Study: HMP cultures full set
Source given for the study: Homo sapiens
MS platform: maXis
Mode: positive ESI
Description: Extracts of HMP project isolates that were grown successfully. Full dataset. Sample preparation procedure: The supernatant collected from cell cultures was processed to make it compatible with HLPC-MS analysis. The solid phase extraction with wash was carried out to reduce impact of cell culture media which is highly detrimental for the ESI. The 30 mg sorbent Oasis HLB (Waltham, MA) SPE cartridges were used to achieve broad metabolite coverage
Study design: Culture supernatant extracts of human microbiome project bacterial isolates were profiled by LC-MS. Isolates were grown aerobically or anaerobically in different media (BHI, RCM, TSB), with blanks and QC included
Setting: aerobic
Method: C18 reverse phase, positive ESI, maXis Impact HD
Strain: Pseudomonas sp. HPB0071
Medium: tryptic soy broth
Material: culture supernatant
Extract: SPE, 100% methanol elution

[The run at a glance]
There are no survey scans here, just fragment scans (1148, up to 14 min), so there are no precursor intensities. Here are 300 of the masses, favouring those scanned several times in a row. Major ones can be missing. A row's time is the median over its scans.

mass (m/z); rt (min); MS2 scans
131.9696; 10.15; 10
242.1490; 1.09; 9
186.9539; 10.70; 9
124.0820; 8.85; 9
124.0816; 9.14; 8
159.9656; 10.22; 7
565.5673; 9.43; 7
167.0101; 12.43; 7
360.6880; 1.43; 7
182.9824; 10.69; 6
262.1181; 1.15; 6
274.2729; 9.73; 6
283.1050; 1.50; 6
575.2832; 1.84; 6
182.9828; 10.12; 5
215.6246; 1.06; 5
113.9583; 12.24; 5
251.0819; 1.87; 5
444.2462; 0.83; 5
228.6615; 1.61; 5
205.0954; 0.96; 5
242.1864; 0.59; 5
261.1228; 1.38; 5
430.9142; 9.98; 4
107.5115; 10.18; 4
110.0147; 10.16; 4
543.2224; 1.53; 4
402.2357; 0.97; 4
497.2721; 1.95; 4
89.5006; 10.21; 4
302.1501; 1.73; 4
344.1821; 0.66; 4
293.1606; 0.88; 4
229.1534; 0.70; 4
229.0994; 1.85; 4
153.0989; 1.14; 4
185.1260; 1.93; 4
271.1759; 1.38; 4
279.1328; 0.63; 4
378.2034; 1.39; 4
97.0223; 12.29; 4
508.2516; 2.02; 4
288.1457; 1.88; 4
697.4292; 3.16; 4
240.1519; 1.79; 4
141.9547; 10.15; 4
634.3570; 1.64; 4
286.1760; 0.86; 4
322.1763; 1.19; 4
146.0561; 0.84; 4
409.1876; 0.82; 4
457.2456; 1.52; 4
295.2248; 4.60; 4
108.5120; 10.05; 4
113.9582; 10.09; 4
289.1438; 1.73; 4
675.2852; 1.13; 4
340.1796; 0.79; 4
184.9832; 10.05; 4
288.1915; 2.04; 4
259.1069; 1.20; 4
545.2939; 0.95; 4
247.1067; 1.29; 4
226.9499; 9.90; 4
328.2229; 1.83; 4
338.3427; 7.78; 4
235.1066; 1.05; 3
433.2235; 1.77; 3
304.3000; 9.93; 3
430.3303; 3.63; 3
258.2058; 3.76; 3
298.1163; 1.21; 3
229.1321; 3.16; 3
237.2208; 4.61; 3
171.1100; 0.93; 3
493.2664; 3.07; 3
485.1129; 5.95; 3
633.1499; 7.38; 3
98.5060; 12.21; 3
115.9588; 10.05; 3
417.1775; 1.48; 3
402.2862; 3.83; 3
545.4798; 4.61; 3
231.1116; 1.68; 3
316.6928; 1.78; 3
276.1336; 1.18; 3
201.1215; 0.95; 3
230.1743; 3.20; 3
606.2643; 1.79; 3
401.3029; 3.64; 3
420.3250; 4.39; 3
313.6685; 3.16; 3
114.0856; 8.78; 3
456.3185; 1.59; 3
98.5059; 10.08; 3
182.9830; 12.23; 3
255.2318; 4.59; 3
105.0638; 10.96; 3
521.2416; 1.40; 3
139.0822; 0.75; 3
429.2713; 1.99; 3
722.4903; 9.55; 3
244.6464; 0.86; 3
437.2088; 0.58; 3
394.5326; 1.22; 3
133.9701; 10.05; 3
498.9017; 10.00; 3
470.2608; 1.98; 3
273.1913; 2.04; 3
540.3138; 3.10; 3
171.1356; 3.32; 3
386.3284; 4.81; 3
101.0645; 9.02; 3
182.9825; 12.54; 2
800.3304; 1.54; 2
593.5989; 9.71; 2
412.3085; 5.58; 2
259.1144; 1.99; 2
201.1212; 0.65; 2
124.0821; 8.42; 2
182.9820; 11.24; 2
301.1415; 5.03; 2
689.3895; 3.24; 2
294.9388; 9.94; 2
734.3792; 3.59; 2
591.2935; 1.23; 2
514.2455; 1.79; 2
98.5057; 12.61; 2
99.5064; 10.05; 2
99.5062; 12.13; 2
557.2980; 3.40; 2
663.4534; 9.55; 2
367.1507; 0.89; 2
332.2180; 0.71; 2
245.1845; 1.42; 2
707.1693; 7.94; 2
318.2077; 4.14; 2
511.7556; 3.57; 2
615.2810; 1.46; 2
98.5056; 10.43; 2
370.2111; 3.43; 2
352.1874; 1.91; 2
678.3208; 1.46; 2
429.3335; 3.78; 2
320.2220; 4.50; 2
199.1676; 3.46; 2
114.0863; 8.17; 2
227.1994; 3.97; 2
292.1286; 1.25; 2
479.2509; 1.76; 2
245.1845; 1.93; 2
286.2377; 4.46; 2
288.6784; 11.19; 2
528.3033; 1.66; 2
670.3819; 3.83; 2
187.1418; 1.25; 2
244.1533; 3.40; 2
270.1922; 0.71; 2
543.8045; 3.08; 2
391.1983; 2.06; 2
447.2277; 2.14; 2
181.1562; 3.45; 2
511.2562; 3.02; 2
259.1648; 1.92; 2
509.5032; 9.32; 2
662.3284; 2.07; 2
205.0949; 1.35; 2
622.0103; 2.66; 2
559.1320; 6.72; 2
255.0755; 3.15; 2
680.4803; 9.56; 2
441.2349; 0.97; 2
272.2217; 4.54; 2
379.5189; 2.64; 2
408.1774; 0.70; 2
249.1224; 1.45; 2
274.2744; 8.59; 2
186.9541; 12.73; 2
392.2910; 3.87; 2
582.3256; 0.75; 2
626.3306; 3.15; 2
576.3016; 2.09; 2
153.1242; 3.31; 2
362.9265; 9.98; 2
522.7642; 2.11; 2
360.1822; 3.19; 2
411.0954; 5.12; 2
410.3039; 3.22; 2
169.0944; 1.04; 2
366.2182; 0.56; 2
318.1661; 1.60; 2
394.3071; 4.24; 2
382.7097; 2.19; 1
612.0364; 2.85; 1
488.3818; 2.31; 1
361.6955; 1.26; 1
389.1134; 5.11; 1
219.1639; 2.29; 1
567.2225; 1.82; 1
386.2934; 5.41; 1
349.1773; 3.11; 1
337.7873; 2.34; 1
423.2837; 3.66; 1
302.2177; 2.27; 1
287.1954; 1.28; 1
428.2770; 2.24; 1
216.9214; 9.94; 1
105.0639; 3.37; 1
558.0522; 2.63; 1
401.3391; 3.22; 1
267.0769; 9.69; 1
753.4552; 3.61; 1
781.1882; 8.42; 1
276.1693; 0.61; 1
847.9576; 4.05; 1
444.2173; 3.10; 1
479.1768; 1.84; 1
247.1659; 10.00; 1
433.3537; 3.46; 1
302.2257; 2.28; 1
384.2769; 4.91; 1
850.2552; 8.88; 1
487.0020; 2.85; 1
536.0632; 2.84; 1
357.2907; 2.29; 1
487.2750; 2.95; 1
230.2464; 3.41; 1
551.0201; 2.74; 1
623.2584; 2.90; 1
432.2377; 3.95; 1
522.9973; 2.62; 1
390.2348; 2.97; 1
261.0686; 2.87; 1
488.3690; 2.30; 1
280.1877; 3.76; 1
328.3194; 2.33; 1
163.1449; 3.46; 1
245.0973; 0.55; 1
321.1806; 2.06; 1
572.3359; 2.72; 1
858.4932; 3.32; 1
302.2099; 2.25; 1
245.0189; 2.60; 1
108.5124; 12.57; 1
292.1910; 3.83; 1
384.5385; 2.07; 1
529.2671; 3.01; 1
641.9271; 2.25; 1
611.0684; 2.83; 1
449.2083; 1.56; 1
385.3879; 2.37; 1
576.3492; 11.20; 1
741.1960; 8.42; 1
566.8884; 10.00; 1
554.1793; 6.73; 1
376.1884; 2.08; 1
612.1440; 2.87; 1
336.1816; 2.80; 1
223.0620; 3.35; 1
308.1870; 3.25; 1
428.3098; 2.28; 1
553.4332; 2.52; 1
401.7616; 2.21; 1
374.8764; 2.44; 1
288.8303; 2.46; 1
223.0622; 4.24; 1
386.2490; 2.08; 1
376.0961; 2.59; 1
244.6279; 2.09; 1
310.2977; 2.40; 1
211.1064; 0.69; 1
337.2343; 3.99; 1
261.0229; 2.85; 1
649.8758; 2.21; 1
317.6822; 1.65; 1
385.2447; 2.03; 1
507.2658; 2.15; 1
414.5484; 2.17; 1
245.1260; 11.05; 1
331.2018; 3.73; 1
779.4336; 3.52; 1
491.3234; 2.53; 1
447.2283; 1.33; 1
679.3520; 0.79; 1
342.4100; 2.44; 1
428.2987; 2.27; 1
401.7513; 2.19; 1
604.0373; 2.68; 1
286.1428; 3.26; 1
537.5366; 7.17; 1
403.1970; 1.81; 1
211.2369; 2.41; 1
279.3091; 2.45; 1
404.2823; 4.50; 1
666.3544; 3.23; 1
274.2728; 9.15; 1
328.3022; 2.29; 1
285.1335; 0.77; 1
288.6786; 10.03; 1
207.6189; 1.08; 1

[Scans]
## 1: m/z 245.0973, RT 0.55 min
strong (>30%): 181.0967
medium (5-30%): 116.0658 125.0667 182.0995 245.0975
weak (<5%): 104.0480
[M+H]+ of C10H16N2O3S; a weak lead is Cyclo(L-Pro-OMet), C[S+]([O-])CCC1NC(=O)C2CCCN2C1=O or something close to it. Class: Carboxylic acids and derivatives.

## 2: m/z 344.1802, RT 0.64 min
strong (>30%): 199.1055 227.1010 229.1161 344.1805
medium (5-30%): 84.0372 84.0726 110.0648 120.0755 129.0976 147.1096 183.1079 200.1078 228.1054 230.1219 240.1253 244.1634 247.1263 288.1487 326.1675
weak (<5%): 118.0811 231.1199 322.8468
C15H26N3O6+; most likely C15H25N3O6 as [M+H]+. No structure assigned.
Possible structures for C15H25N3O6 [M+H]+ (probability):
10% Pro-Glu-Val, CC(C)C(NC(=O)C(CCC(=O)O)NC(=O)C1CCCN1)C(=O)O
90% other

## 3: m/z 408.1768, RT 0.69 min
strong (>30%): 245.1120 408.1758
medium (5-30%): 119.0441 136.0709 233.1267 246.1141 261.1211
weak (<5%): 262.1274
Likely Tyr-Pro-Glu, NC(Cc1ccc(O)cc1)C(=O)N1CCCC1C(=O)NC(CCC(=O)O)C(=O)O or a close isomer (C19H25N3O7, [M+H]+). Class: Polypeptides.

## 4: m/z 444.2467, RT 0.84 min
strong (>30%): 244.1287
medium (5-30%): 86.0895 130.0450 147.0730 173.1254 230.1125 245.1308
C19H34N5O7+; most likely C19H33N5O7 as [M+H]+. No structure assigned.
Possible structures for C19H33N5O7 [M+H]+ (probability):
13% CCC(C)C(NC(=O)C(N)CO)C(=O)N1CCCC1C(=O)NC(CCC(N)=O)C(=O)O (in silico)
6% CC(C)CC(NC(=O)C(N)CO)C(=O)N1CCCC1C(=O)NC(CCC(N)=O)C(=O)O (in silico)
81% other

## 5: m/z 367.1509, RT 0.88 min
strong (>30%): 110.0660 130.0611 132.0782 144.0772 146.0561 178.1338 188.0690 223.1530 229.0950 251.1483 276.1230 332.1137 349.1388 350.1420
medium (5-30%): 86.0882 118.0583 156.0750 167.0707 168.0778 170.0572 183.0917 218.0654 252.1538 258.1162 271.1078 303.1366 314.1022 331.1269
Mass differences fit H2O to 349.1388, H2O + NH3 to 332.1137. [M+H]+ of C17H22N2O7; a weak lead is 1-beta-D-Glucopyranosyl-L-tryptophan, NC(Cc1cn(C2OC(CO)C(O)C(O)C2O)c2ccccc12)C(=O)O or something close to it.
Possible structures for C17H22N2O7 [M+H]+ (probability):
17% 1-beta-D-Glucopyranosyl-L-tryptophan, NC(Cc1cn(C2OC(CO)C(O)C(O)C2O)c2ccccc12)C(=O)O
4% Tryptophan 2-C-mannoside, NC(Cc1c(C2OC(CO)C(O)C(O)C2O)[nH]c2ccccc12)C(=O)O
79% other

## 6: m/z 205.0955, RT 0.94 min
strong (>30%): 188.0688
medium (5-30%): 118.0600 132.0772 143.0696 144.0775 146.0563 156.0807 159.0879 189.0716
[M+H]+ of Tryptophan (C11H12N2O2); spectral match. C(c1c[nH]c2ccccc12)C(N)C(=O)O The isomer O=C(O)CNCc1c[nH]c2ccccc12 fits about as well. Belongs to Indoles and derivatives.

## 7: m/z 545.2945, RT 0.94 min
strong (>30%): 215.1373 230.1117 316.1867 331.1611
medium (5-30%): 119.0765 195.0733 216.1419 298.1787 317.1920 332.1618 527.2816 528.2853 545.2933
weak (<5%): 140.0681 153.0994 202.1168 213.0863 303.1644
C23H41N6O9+; most likely C23H40N6O9 as [M+H]+. No structure assigned. Class: Carboxylic acids and derivatives.
Possible structures for C23H40N6O9 [M+H]+ (probability):
22% CC(C)C(NC(=O)C1CCCN1C(=O)C(NC(=O)C(CCC(N)=O)NC(=O)C(N)C(C)O)C(C)O)C(=O)O (in silico)
78% other

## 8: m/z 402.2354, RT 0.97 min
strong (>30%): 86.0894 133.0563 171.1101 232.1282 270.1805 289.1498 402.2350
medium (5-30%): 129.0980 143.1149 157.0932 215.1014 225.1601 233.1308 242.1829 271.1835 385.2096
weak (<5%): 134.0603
Mass differences fit NH3 to 385.2096. C17H32N5O6+; most likely C17H31N5O6 as [M+H]+. No structure assigned.

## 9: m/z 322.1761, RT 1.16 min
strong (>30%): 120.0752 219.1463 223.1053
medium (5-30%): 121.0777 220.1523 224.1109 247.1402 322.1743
C16H24N3O4+; most likely C16H23N3O4 as [M+H]+. No structure assigned. A better scan would help confirm this.
Possible structures for C16H23N3O4 [M+H]+ (probability):
26% Phe-Val-Gly, CC(C)C(NC(=O)C(N)Cc1ccccc1)C(=O)NCC(=O)O
6% Phe-Gly-Val, CC(C)C(NC(=O)CNC(=O)C(N)Cc1ccccc1)C(=O)O
4% Val-Phe-Gly, CC(C)C(N)C(=O)NC(Cc1ccccc1)C(=O)NCC(=O)O
64% other

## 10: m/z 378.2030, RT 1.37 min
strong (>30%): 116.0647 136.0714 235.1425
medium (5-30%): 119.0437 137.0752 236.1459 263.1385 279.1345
C19H28N3O5+; most likely C19H27N3O5 as [M+H]+. No structure assigned. Class: Carboxylic acids and derivatives.
Possible structures for C19H27N3O5 [M+H]+ (probability):
15% Tyr-Val-Pro, CC(C)C(NC(=O)C(N)Cc1ccc(O)cc1)C(=O)N1CCCC1C(=O)O
7% Val-Tyr-Pro, CC(C)C(N)C(=O)NC(Cc1ccc(O)cc1)C(=O)N1CCCC1C(=O)O
78% other

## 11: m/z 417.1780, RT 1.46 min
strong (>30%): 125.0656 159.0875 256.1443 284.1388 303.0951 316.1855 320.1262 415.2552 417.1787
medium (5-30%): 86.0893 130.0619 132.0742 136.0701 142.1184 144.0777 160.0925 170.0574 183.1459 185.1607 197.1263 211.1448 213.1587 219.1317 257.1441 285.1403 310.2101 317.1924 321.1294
Likely O=C(O)CC(NC(=O)C(Cc1c[nH]c2ccccc12)NC(=O)C1CCCN1)C(=O)O or a close isomer (C20H24N4O6, [M+H]+).

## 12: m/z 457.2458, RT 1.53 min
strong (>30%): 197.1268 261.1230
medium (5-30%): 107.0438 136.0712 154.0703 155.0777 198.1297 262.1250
[M+H]+ of C24H32N4O5; a weak lead is Mabetailiamide, CC(C)C1NC(=O)C2CCCN2C(=O)C(Cc2ccc(O)cc2)NC(=O)C2CCCN2C1=O or something close to it. Class: Carboxylic acids and derivatives.

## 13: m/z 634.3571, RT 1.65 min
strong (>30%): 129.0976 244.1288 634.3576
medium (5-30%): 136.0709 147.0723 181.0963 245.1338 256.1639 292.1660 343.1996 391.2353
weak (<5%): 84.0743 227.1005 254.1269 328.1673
C30H48N7O8+; most likely C30H47N7O8 as [M+H]+. No structure assigned. Class: Carboxylic acids and derivatives.
Possible structures for C30H47N7O8 [M+H]+ (probability):
21% CC(C)C(NC(=O)C(CCCCN)NC(=O)C(N)Cc1ccc(O)cc1)C(=O)N1CCCC1C(=O)NC(CCC(N)=O)C(=O)O (in silico)
4% CC(C)C(NC(=O)C(Cc1ccc(O)cc1)NC(=O)C(N)CCCCN)C(=O)N1CCCC1C(=O)NC(CCC(N)=O)C(=O)O (in silico)
75% other

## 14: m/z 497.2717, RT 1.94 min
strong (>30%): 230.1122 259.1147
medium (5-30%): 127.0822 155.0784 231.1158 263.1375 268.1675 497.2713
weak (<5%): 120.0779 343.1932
C22H37N6O7+; most likely C22H36N6O7 as [M+H]+. No structure assigned. Class: Polypeptides. A better scan would help confirm this.
Possible structures for C22H36N6O7 [M+H]+ (probability):
19% CCC(C)C(NC(=O)C1CCCN1C(=O)CN)C(=O)N1CCCC1C(=O)NC(CC(N)=O)C(=O)O
3% CCC(C)C(NC(=O)CNC(=O)C1CCCN1)C(=O)N1CCCC1C(=O)NC(CC(N)=O)C(=O)O (in silico)
78% other

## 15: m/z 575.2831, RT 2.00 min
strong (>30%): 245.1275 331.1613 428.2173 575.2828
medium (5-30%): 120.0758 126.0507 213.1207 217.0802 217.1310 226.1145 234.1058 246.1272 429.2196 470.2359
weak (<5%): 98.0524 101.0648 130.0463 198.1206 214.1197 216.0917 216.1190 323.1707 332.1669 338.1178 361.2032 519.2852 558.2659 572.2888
Likely NC(=O)CCC(NC(=O)C1CCCN1C(=O)C1CCCN1C(=O)C(N)Cc1ccccc1)C(=O)NC(CO)C(=O)O or a close isomer (C27H38N6O8, [M+H]+). Class: Polypeptides.

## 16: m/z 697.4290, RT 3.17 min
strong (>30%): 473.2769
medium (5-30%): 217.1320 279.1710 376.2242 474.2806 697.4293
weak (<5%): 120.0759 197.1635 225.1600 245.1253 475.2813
C37H57N6O7+; most likely C37H56N6O7 as [M+H]+. No structure assigned. Class: Polypeptides.

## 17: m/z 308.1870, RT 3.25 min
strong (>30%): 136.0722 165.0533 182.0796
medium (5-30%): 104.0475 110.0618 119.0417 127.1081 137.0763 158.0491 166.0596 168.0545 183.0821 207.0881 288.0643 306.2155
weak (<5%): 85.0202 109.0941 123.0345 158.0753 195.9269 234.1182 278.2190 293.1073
Likely Tyr-C8:0, CCCCCCCC(=O)NC(Cc1ccc(O)cc1)C(=O)O or a close isomer (C17H25NO4, [M+H]+). Class: Carboxylic acids and derivatives.
Possible structures for C17H25NO4 [M+H]+ (probability):
41% Tyr-C8:0, CCCCCCCC(=O)NC(Cc1ccc(O)cc1)C(=O)O
59% other

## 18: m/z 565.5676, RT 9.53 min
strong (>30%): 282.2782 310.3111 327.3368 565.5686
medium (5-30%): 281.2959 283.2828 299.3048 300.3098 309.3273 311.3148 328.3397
Likely N-[2-(hexadecanoylamino)ethyl]octadecanamide, CCCCCCCCCCCCCCCCCC(=O)NCCNC(=O)CCCCCCCCCCCCCCC or a close isomer (C36H72N2O2, [M+H]+). Class: Fatty Acyls.

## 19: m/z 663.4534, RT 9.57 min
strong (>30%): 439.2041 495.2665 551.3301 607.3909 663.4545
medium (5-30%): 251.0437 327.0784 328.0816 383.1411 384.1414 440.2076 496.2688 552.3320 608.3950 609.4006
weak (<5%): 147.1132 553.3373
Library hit: Tris(2,4-di-tert-butylphenyl)phosphate; C42H63O4P; [M+H]+; CC(C)(C)c1ccc(OP(=O)(Oc2ccc(C(C)(C)C)cc2C(C)(C)C)Oc2ccc(C(C)(C)C)cc2C(C)(C)C)c(C(C)(C)C)c1. Compound class: Organic acids and derivatives > Organic phosphoric acids and derivatives.

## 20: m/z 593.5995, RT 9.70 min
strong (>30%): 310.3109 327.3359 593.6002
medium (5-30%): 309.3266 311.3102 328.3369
Likely CCCCCCCCCCCCCCCCCC(=O)NCCNC(=O)CCCCCCCCCCCCCCCCC or a close isomer (C38H76N2O2, [M+H]+). Class: Fatty Acyls.

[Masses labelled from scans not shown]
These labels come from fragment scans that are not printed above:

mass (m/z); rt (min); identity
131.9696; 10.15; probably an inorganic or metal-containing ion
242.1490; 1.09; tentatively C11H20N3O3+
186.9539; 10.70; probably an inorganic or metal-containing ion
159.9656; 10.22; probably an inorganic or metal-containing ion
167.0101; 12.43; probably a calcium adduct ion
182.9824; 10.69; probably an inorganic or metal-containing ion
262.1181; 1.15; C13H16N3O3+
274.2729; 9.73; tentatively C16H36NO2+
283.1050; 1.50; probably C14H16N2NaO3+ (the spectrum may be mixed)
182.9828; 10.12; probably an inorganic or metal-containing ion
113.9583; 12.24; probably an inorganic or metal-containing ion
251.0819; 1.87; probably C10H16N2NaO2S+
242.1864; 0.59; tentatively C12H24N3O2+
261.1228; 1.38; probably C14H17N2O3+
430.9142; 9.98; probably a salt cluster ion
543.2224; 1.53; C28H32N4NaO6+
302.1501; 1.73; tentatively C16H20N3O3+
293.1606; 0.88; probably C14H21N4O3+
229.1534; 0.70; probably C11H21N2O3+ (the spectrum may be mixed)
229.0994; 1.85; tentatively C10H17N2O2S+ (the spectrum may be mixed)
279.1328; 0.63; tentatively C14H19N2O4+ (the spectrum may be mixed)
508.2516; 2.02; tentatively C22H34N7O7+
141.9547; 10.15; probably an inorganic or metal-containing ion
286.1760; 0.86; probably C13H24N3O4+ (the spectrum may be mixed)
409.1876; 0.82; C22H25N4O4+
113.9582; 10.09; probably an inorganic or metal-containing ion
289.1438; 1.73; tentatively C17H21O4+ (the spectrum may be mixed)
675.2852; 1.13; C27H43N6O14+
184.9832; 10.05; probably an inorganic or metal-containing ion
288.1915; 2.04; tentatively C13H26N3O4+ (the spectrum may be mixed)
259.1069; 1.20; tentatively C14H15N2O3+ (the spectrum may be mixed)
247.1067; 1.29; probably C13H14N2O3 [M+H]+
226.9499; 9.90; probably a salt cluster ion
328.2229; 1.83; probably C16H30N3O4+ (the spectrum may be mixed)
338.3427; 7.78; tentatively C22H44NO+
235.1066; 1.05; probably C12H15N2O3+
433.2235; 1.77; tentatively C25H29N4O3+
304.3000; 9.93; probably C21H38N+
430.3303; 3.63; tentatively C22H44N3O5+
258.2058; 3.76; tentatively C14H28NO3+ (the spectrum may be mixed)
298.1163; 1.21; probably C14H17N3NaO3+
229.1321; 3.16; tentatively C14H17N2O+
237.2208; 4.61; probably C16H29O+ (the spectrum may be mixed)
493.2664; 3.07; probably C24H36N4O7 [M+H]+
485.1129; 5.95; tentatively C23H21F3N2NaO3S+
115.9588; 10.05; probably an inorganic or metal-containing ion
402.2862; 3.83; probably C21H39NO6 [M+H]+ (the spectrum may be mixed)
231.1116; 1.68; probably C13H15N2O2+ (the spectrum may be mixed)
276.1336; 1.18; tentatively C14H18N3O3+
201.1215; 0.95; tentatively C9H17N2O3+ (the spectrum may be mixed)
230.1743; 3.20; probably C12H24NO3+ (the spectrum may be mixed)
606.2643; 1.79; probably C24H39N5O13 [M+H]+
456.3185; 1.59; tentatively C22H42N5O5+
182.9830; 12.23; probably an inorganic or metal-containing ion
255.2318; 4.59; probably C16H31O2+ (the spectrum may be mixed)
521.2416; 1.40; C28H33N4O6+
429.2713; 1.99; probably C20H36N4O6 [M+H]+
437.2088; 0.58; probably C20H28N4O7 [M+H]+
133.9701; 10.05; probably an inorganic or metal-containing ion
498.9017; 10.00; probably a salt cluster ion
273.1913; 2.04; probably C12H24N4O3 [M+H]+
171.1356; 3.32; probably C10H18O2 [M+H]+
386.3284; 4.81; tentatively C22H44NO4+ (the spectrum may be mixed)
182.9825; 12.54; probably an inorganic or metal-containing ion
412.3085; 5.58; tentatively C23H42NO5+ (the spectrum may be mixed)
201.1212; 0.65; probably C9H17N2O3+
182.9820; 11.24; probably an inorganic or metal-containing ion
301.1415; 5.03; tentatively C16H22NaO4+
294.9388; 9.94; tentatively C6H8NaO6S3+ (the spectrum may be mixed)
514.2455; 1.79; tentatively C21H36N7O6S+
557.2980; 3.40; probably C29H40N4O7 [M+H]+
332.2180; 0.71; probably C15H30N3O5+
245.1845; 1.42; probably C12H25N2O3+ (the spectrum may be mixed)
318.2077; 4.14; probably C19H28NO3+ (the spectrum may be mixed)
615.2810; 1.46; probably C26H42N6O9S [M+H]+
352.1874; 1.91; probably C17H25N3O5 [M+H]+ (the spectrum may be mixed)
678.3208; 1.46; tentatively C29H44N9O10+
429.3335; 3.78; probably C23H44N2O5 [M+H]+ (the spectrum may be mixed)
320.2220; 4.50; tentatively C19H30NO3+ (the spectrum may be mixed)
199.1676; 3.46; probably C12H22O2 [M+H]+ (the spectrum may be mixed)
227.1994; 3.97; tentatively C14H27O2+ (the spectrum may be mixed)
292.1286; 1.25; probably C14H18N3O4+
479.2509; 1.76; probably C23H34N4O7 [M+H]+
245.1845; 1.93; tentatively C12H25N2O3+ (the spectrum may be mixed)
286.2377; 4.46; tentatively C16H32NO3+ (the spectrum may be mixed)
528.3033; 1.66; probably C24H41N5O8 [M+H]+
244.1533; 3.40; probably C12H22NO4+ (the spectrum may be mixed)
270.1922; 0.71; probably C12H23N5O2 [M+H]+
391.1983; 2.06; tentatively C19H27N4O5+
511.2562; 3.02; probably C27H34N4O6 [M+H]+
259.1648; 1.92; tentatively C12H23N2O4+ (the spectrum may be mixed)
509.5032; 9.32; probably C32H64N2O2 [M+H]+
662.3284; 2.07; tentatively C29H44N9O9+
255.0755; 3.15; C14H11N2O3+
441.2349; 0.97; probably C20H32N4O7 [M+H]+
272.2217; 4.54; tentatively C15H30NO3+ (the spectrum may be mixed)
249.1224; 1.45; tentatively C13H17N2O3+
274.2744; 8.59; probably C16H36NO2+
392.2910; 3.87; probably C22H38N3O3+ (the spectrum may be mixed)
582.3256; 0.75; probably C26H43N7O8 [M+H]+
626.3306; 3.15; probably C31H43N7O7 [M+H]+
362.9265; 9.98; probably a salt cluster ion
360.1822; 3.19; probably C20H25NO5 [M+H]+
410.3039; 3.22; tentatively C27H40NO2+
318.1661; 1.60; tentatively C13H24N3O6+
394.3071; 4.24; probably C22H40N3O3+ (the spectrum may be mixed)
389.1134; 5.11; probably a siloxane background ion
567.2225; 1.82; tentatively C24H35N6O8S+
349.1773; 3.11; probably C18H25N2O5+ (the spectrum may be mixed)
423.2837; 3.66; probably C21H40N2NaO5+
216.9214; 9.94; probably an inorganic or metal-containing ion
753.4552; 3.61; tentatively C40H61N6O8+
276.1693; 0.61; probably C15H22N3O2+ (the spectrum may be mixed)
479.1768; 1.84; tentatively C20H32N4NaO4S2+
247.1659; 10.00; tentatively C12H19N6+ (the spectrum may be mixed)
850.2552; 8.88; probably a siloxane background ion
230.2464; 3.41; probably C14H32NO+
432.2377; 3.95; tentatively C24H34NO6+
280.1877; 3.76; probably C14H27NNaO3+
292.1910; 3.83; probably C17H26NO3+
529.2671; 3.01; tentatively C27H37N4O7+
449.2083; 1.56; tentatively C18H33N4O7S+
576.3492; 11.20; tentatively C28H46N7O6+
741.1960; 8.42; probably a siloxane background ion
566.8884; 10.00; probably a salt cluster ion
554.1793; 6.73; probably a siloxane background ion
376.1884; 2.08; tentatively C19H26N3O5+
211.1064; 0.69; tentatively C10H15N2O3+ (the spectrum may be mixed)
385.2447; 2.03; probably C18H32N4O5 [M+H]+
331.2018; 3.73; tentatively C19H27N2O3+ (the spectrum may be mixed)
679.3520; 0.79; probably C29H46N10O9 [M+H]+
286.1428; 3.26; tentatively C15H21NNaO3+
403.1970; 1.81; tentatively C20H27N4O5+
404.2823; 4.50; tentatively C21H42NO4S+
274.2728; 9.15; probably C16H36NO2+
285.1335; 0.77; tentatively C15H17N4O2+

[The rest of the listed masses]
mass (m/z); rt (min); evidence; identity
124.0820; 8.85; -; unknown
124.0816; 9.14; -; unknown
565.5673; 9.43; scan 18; likely N-[2-(hexadecanoylamino)ethyl]octadecanamide or an isomer, C36H72N2O2 [M+H]+, usually a lab contaminant
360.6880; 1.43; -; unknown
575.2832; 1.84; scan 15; likely NC(=O)CCC(NC(=O)C1CCCN1C(=O)C1CCCN1C(=O)C(N)Cc1ccccc1)C(=O)NC(CO)C(=O)O or an isomer, C27H38N6O8 [M+H]+
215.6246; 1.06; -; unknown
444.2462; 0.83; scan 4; probably C19H33N5O7 [M+H]+
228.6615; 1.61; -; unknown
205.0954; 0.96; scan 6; putatively Tryptophan or an isomer, C11H12N2O2 [M+H]+
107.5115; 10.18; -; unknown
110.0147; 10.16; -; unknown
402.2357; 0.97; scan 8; probably C17H31N5O6 [M+H]+
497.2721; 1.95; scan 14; probably C22H36N6O7 [M+H]+
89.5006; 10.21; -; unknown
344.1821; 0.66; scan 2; probably C15H25N3O6 [M+H]+
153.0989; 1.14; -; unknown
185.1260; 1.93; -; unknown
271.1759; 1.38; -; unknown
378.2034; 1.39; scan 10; probably C19H27N3O5 [M+H]+
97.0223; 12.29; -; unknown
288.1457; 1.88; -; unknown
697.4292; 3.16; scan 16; probably C37H56N6O7 [M+H]+
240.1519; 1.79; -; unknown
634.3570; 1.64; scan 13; probably C30H47N7O8 [M+H]+
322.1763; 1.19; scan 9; probably C16H23N3O4 [M+H]+
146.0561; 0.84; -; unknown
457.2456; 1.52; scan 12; tentatively Mabetailiamide or an isomer, C24H32N4O5 [M+H]+
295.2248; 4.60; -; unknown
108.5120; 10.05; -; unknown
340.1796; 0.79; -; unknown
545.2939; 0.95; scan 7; probably C23H40N6O9 [M+H]+
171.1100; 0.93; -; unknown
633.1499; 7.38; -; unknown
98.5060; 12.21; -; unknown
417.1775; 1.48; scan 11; likely O=C(O)CC(NC(=O)C(Cc1c[nH]c2ccccc12)NC(=O)C1CCCN1)C(=O)O or an isomer, C20H24N4O6 [M+H]+
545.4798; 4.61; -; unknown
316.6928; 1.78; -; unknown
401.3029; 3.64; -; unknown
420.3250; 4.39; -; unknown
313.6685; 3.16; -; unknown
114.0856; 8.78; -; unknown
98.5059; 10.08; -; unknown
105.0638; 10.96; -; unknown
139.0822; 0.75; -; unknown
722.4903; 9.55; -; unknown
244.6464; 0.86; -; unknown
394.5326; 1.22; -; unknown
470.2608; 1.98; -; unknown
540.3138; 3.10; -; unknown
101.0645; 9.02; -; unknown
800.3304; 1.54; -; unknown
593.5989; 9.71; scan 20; likely CCCCCCCCCCCCCCCCCC(=O)NCCNC(=O)CCCCCCCCCCCCCCCCC or an isomer, C38H76N2O2 [M+H]+, usually a lab contaminant
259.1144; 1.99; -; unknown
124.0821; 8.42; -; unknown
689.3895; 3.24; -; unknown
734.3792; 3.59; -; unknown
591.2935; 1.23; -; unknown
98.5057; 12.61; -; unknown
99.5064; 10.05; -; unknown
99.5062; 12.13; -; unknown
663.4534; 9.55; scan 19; putatively Tris(2,4-di-tert-butylphenyl)phosphate, C42H63O4P [M+H]+, usually a lab contaminant
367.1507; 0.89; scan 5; tentatively 1-beta-D-Glucopyranosyl-L-tryptophan or an isomer, C17H22N2O7 [M+H]+
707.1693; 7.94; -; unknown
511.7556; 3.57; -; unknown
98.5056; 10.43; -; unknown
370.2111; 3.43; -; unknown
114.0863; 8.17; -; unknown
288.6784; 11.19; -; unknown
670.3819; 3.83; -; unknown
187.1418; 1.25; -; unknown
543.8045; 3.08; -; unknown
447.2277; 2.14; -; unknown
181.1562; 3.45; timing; probably [M+H-H2O]+ of the molecule that gives 199.1676 (C12H22O2)
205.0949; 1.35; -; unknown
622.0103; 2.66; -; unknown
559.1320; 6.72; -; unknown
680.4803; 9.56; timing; probably [M+NH4]+ of the molecule that gives 663.4534 (putatively Tris(2,4-di-tert-butylphenyl)phosphate), usually a lab contaminant
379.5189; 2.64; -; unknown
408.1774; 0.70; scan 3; likely Tyr-Pro-Glu or an isomer, C19H25N3O7 [M+H]+
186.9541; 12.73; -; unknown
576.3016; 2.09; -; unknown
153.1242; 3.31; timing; probably [M+H-H2O]+ of the molecule that gives 171.1356 (C10H18O2)
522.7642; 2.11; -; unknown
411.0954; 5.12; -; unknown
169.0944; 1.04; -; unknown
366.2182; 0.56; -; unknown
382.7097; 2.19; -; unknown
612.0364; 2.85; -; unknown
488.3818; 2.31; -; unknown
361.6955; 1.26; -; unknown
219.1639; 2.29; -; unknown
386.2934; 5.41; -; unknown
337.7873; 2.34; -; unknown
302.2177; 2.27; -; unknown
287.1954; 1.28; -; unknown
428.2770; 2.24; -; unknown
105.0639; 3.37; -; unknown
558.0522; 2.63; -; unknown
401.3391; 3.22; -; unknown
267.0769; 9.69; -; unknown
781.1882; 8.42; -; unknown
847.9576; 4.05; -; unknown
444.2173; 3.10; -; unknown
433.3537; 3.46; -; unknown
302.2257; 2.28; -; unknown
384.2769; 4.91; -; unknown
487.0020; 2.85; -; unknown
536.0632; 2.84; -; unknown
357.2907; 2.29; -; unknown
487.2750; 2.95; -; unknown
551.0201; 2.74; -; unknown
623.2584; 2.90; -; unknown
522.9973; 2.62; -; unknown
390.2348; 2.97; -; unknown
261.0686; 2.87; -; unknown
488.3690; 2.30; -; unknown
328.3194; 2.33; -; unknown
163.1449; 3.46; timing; probably [M+H-2H2O]+ of the molecule that gives 199.1676 (C12H22O2)
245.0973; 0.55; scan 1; tentatively Cyclo(L-Pro-OMet) or an isomer, C10H16N2O3S [M+H]+
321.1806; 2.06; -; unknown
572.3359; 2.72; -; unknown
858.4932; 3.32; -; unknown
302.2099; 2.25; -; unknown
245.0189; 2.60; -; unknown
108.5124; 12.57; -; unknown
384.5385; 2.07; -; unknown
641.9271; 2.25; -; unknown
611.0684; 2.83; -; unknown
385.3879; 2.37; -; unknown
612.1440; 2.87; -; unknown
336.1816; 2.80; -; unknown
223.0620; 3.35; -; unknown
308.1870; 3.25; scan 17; likely Tyr-C8:0 or an isomer, C17H25NO4 [M+H]+
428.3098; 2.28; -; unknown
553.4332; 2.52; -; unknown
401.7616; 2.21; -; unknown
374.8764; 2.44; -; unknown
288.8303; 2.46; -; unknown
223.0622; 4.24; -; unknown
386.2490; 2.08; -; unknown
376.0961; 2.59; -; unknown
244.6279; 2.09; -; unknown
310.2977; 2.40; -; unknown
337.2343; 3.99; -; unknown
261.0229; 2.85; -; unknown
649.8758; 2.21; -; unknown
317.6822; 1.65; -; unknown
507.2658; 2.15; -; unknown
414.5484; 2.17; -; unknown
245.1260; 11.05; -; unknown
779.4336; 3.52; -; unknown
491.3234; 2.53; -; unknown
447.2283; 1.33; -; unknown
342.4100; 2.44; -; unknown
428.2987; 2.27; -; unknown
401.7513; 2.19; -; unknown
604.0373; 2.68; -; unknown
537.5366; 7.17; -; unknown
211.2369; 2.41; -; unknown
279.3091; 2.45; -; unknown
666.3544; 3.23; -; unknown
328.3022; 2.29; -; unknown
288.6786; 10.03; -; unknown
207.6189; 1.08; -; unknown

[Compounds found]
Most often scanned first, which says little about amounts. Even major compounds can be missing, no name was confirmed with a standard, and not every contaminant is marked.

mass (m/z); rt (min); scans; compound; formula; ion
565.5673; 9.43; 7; likely N-[2-(hexadecanoylamino)ethyl]octadecanamide or an isomer, usually a lab contaminant; C36H72N2O2; [M+H]+
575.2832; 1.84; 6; likely NC(=O)CCC(NC(=O)C1CCCN1C(=O)C1CCCN1C(=O)C(N)Cc1ccccc1)C(=O)NC(CO)C(=O)O or an isomer; C27H38N6O8; [M+H]+
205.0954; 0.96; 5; putatively Tryptophan or an isomer; C11H12N2O2; [M+H]+
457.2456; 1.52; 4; tentatively Mabetailiamide or an isomer; C24H32N4O5; [M+H]+
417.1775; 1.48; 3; likely O=C(O)CC(NC(=O)C(Cc1c[nH]c2ccccc12)NC(=O)C1CCCN1)C(=O)O or an isomer; C20H24N4O6; [M+H]+
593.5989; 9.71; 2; likely CCCCCCCCCCCCCCCCCC(=O)NCCNC(=O)CCCCCCCCCCCCCCCCC or an isomer, usually a lab contaminant; C38H76N2O2; [M+H]+
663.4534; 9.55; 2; putatively Tris(2,4-di-tert-butylphenyl)phosphate, usually a lab contaminant; C42H63O4P; [M+H]+
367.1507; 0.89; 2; tentatively 1-beta-D-Glucopyranosyl-L-tryptophan or an isomer; C17H22N2O7; [M+H]+
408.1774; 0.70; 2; likely Tyr-Pro-Glu or an isomer; C19H25N3O7; [M+H]+
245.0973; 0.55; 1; tentatively Cyclo(L-Pro-OMet) or an isomer; C10H16N2O3S; [M+H]+
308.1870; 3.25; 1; likely Tyr-C8:0 or an isomer; C17H25NO4; [M+H]+